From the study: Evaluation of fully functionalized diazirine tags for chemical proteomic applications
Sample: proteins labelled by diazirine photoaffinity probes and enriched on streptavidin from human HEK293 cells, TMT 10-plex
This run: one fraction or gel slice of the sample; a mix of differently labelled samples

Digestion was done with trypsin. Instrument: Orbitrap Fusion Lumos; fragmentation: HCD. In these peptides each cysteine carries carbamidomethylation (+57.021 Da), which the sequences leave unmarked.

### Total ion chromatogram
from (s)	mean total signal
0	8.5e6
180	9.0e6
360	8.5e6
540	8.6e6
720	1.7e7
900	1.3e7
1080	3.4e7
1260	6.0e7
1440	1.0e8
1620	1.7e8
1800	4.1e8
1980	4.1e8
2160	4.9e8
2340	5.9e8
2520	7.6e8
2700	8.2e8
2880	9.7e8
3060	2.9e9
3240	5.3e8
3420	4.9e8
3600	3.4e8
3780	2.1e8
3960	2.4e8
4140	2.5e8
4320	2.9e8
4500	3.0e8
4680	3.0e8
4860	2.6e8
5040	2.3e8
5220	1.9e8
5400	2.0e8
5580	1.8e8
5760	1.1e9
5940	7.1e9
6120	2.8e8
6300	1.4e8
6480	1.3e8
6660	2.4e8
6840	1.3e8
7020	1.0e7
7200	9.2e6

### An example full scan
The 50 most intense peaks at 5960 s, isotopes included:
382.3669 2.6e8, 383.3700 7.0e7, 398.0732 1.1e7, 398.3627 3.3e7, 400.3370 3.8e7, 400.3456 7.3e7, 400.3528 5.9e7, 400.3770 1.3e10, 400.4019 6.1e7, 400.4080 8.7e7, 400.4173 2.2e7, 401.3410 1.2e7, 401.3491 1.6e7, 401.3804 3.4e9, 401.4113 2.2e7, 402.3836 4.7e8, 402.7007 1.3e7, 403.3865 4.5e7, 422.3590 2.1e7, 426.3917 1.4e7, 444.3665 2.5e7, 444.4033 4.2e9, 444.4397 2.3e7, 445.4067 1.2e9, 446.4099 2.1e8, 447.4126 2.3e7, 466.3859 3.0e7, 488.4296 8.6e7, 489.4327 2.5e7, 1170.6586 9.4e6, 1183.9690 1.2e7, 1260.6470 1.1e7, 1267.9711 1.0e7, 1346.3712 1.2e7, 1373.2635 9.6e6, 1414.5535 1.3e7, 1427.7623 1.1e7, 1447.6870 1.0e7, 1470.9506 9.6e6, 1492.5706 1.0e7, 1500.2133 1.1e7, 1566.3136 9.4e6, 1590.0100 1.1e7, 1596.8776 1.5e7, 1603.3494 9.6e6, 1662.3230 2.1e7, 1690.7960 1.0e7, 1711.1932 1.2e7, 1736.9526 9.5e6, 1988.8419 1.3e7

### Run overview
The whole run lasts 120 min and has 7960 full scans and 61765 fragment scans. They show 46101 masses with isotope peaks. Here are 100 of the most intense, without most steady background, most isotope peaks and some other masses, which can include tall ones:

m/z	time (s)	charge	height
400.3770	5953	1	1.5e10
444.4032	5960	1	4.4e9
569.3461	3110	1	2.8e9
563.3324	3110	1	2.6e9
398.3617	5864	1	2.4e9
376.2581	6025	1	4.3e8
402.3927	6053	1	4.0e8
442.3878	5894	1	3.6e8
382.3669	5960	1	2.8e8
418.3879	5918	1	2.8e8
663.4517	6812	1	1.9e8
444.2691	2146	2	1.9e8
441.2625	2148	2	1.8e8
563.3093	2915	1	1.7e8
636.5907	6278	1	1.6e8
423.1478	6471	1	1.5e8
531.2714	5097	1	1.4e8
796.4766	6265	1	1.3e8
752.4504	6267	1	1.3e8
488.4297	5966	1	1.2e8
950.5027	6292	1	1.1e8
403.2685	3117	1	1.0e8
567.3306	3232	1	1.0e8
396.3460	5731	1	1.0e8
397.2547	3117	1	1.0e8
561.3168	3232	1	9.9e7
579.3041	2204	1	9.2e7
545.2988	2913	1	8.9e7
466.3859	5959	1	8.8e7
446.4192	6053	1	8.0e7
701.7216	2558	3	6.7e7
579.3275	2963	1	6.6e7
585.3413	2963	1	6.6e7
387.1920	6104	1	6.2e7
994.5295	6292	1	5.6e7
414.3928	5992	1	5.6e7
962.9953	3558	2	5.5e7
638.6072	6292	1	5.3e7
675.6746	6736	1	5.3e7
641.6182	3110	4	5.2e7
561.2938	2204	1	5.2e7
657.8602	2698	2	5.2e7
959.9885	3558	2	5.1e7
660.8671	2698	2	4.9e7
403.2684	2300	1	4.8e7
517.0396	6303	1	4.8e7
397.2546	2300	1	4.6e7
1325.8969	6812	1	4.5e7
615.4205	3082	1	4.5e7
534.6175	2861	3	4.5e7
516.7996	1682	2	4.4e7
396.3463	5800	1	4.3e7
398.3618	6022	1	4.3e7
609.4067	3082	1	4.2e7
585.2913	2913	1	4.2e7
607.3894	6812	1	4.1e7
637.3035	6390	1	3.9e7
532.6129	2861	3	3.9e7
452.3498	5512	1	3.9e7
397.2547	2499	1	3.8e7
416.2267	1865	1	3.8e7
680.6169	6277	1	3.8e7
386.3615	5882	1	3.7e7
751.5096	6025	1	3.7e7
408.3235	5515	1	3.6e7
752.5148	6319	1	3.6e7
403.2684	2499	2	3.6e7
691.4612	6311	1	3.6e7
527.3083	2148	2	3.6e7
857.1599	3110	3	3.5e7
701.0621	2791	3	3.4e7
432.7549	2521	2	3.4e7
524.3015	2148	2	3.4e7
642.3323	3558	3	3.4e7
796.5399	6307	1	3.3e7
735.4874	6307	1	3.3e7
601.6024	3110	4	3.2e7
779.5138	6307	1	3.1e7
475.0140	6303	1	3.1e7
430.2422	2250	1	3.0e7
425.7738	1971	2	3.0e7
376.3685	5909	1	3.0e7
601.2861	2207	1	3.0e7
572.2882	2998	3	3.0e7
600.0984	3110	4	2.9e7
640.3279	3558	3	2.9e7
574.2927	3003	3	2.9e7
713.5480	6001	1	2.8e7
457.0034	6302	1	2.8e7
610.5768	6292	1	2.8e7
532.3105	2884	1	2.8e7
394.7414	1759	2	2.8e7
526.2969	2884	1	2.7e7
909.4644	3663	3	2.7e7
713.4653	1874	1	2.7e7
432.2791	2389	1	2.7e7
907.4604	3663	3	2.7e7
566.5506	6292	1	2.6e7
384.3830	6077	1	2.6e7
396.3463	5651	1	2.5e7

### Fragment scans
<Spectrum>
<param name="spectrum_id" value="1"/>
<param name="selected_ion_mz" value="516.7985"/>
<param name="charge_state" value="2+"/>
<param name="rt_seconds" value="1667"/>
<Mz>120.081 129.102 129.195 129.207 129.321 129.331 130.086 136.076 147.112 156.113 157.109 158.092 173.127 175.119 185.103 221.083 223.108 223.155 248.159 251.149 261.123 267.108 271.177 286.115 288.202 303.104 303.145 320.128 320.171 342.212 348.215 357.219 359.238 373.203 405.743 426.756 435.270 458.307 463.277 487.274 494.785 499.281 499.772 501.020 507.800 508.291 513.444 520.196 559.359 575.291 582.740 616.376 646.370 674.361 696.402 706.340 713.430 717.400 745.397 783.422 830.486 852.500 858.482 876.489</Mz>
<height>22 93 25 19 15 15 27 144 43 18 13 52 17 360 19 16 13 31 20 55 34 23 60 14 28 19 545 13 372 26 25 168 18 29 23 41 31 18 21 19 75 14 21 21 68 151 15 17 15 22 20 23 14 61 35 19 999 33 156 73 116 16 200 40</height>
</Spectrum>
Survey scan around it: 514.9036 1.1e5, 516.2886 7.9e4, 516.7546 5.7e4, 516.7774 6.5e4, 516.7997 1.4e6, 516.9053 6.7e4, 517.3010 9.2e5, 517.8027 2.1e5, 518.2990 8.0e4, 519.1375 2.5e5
Sequences that fit: {"YRPGTVALR": 0.99}
Assigned peaks:
175.119	y(1)+
288.202	y(2)+
359.238	y(3)+
458.307	y(4)+
559.359	y(5)+
616.376	y(6)+
713.430	y(7)+
357.219	y(7)++
435.270	y(8)++
320.171	b(2)+
575.291	b(5)+
674.361	b(6)+
745.397	b(7)+
373.203	b(7)++
858.482	b(8)+
157.109	y(1)-H2O+
158.092	y(1)-NH3+
271.177	y(2)-NH3+
342.212	y(3)-NH3+
696.402	y(7)-NH3+
348.215	y(7)-H2O++
852.500	y(8)-NH3+
426.756	y(8)-NH3++
303.145	b(2)-NH3+
646.370	a(6)+
717.400	a(7)+
830.486	a(8)+
507.800	precursor-H2O++
508.291	precursor-NH3++
136.076	immonium Y

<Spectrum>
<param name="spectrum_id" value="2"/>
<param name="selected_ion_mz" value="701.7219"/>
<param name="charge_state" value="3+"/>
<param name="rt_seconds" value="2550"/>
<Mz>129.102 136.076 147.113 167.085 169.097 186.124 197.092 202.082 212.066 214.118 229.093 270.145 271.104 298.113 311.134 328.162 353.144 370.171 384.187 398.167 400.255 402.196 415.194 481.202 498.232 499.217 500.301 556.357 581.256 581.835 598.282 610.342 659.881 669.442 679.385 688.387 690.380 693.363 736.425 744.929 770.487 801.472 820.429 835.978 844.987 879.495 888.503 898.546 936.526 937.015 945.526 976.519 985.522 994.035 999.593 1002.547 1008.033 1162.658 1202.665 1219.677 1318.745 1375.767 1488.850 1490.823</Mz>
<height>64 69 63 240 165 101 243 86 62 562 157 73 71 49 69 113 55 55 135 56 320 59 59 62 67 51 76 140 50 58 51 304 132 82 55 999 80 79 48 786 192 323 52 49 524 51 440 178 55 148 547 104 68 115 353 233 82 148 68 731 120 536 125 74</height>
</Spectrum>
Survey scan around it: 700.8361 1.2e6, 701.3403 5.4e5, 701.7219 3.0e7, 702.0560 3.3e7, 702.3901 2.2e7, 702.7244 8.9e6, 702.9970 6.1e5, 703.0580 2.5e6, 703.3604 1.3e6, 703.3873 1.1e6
Sequences that fit: {"VNNSSLIGVGYTQTLRPGVK": 0.99}
Assigned peaks:
147.113	y(1)+
400.255	y(4)+
556.357	y(5)+
669.442	y(6)+
770.487	y(7)+
898.546	y(8)+
999.593	y(9)+
500.301	y(9)++
1162.658	y(10)+
581.835	y(10)++
1219.677	y(11)+
610.342	y(11)++
1318.745	y(12)+
659.881	y(12)++
1375.767	y(13)+
688.387	y(13)++
1488.850	y(14)+
744.929	y(14)++
801.472	y(15)++
844.987	y(16)++
888.503	y(17)++
945.526	y(18)++
1002.547	y(19)++
214.118	b(2)+
328.162	b(3)+
415.194	b(4)+
129.102	y(1)-H2O+
679.385	y(13)-H2O++
835.978	y(16)-H2O++
879.495	y(17)-H2O++
936.526	y(18)-H2O++
937.015	y(18)-NH3++
994.035	y(19)-NH3++
197.092	b(2)-NH3+
311.134	b(3)-NH3+
398.167	b(4)-NH3+
598.282	b(6)-NH3+
186.124	a(2)+
202.082	internal NS
229.093	internal NN
402.196	internal NSSL
136.076	immonium Y

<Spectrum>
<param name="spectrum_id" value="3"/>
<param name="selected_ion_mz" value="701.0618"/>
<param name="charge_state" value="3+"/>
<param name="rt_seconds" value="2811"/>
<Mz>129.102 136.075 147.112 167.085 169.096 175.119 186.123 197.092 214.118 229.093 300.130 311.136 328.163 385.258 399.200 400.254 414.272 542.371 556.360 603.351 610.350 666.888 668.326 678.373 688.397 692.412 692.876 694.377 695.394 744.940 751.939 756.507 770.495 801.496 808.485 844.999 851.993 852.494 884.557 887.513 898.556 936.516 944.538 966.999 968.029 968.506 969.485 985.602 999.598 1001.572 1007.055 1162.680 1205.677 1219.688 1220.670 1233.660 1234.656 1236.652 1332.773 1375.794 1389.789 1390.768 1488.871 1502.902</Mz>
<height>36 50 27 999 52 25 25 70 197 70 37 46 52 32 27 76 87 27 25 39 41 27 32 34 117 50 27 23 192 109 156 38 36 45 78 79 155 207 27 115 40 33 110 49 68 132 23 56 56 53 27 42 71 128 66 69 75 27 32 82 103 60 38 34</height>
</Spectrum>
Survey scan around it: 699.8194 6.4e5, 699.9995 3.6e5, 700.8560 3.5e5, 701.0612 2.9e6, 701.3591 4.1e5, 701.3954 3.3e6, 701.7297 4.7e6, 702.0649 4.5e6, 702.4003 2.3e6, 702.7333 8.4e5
Sequences that fit: {"VNNASLIGLGYTQTLRPGVK": 0.99}
Assigned peaks:
147.112	y(1)+
400.254	y(4)+
556.360	y(5)+
770.495	y(7)+
898.556	y(8)+
999.598	y(9)+
1162.680	y(10)+
1219.688	y(11)+
610.350	y(11)++
1332.773	y(12)+
666.888	y(12)++
1389.789	y(13)+
695.394	y(13)++
751.939	y(14)++
808.485	y(15)++
851.993	y(16)++
887.513	y(17)++
944.538	y(18)++
1001.572	y(19)++
214.118	b(2)+
328.163	b(3)+
399.200	b(4)+
129.102	y(1)-H2O+
197.092	b(2)-NH3+
311.136	b(3)-NH3+
694.377	b(7)-H2O+
186.123	a(2)+
300.130	internal NNA
136.075	immonium Y
852.494	y(16)++ M+1

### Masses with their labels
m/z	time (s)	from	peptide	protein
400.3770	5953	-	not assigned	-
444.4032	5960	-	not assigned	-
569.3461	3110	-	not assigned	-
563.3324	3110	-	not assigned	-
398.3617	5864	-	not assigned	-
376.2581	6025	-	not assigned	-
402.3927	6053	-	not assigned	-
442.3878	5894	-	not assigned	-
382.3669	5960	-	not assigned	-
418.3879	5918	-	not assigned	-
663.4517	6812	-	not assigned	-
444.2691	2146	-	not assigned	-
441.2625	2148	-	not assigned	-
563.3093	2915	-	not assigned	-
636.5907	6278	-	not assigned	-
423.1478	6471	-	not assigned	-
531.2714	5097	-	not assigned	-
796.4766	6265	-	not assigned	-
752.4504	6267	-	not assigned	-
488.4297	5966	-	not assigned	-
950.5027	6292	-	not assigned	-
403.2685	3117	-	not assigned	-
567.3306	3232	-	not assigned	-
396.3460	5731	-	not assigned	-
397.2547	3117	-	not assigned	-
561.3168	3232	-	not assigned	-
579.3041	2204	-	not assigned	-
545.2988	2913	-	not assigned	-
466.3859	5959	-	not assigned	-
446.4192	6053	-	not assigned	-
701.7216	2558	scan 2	VNNSSLIGVGYTQTLRPGVK	VDAC2
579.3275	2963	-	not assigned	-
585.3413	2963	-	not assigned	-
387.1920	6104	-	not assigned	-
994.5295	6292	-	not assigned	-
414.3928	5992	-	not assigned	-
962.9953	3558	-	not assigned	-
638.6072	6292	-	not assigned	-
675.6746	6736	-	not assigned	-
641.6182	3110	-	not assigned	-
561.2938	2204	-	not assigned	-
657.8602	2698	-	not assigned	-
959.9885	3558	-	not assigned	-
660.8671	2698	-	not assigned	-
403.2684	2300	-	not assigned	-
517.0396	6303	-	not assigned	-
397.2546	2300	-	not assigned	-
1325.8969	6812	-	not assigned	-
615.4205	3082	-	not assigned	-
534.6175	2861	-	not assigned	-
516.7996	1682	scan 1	YRPGTVALR	H3-3A (or a close relative)
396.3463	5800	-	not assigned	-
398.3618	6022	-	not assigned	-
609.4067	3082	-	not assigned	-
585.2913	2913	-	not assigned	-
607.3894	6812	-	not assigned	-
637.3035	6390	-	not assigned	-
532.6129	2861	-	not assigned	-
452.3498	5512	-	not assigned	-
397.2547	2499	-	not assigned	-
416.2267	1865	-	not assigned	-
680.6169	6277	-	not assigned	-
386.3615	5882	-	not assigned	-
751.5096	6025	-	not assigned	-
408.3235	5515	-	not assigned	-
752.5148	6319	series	likely an ethoxylated polymer, in a series with steps of C2H4O	-
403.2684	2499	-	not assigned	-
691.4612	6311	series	likely an ethoxylated polymer, in a series with steps of C2H4O	-
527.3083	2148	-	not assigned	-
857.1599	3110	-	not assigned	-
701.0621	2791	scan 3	VNNASLIGLGYTQTLRPGVK	VDAC3
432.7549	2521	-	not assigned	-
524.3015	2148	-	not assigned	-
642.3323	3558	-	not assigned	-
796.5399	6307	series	likely an ethoxylated polymer, in a series with steps of C2H4O	-
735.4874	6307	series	likely an ethoxylated polymer, in a series with steps of C2H4O	-
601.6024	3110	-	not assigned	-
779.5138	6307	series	likely an ethoxylated polymer, in a series with steps of C2H4O	-
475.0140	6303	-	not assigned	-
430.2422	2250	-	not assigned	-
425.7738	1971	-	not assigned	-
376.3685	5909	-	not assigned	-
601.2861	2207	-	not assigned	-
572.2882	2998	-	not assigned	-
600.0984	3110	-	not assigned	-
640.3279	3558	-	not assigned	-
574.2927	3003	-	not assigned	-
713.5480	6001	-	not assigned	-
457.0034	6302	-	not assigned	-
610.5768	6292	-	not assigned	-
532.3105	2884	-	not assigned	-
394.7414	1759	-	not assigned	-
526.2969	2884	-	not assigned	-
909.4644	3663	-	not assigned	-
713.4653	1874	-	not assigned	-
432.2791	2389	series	likely an ethoxylated polymer, in a series with steps of C2H4O	-
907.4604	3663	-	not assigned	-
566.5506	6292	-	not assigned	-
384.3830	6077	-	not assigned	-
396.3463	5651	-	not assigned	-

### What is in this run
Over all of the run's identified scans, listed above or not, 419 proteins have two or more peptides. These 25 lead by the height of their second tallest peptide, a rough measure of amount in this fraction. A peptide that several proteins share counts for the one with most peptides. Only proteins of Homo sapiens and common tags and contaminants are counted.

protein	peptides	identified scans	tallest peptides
ADP/ATP translocase 2 (SLC25A5, P05141)	33	77	2.7e7 2.6e7 1.4e7
Histone H2A type 2-A (H2AC18, Q6FI13) (or a close relative)	5	26	4.1e8 1.4e7 1.0e7
Tubulin beta chain (TUBB, P07437)	19	40	1.8e7 1.1e7 7.4e6
Histone H3.3 (H3-3A, P84243) (or a close relative)	9	15	4.4e7 9.9e6 1.9e6
Non-selective voltage-gated ion channel VDAC1 (VDAC1, P21796)	20	31	9.5e7 8.9e6 8.4e6
Non-selective voltage-gated ion channel VDAC2 (VDAC2, P45880)	26	35	6.7e7 7.6e6 4.9e6
Actin, cytoplasmic 2 (ACTG1, P63261) (or a close relative)	23	82	1.1e7 7.2e6 2.8e6
Heterogeneous nuclear ribonucleoprotein M (HNRNPM, P52272)	6	27	1.1e7 5.8e6 1.8e6
Histone H4 (H4C1, P62805)	12	24	1.2e7 4.8e6 4.8e6
Prohibitin-2 (PHB2, Q99623)	13	16	1.4e7 4.7e6 2.9e6
Calnexin (CANX, P27824)	9	16	5.0e6 4.4e6 1.1e6
CAAX prenyl protease 1 homolog (ZMPSTE24, O75844)	6	14	1.1e7 4.1e6 3.1e5
ER lumen protein-retaining receptor 1 (KDELR1, P24390)	3	23	3.7e6 3.7e6 1.1e6
Heat shock 70 kDa protein 1A (HSPA1A, P0DMV8)	8	10	7.1e6 3.5e6 4.5e5
Heterogeneous nuclear ribonucleoprotein K (HNRNPK, P61978)	7	10	1.4e7 3.5e6 6.9e5
3-beta-hydroxysteroid-Delta(8),Delta(7)-isomerase (EBP, Q15125)	3	5	3.8e6 3.5e6 1.1e6
Heterogeneous nuclear ribonucleoprotein A/B (HNRNPAB, Q99729)	10	16	1.1e7 3.4e6 3.2e6
Trypsin (P00761, Sus scrofa), a common contaminant	5	7	1.1e7 3.2e6 1.5e6
Vimentin (VIM, P08670)	18	19	7.3e6 3.1e6 3.0e6
Heat shock protein HSP 90-beta (HSP90AB1, P08238)	11	14	3.3e6 3.1e6 2.0e6
Mitochondrial dicarboxylate carrier (SLC25A10, Q9UBX3)	7	11	6.6e6 3.1e6 7.6e5
Solute carrier family 25 member 3 (SLC25A3, Q00325)	22	30	3.2e6 3.0e6 2.5e6
Delta(14)-sterol reductase LBR (LBR, Q14739)	6	9	6.8e6 3.0e6 8.7e5
Elongation factor 1-alpha 1 (EEF1A1, P68104) (or a close relative)	15	26	1.5e7 2.9e6 2.4e6
Lamina-associated polypeptide 2, isoforms beta/gamma (TMPO, P42167)	7	12	4.3e6 2.8e6 2.1e6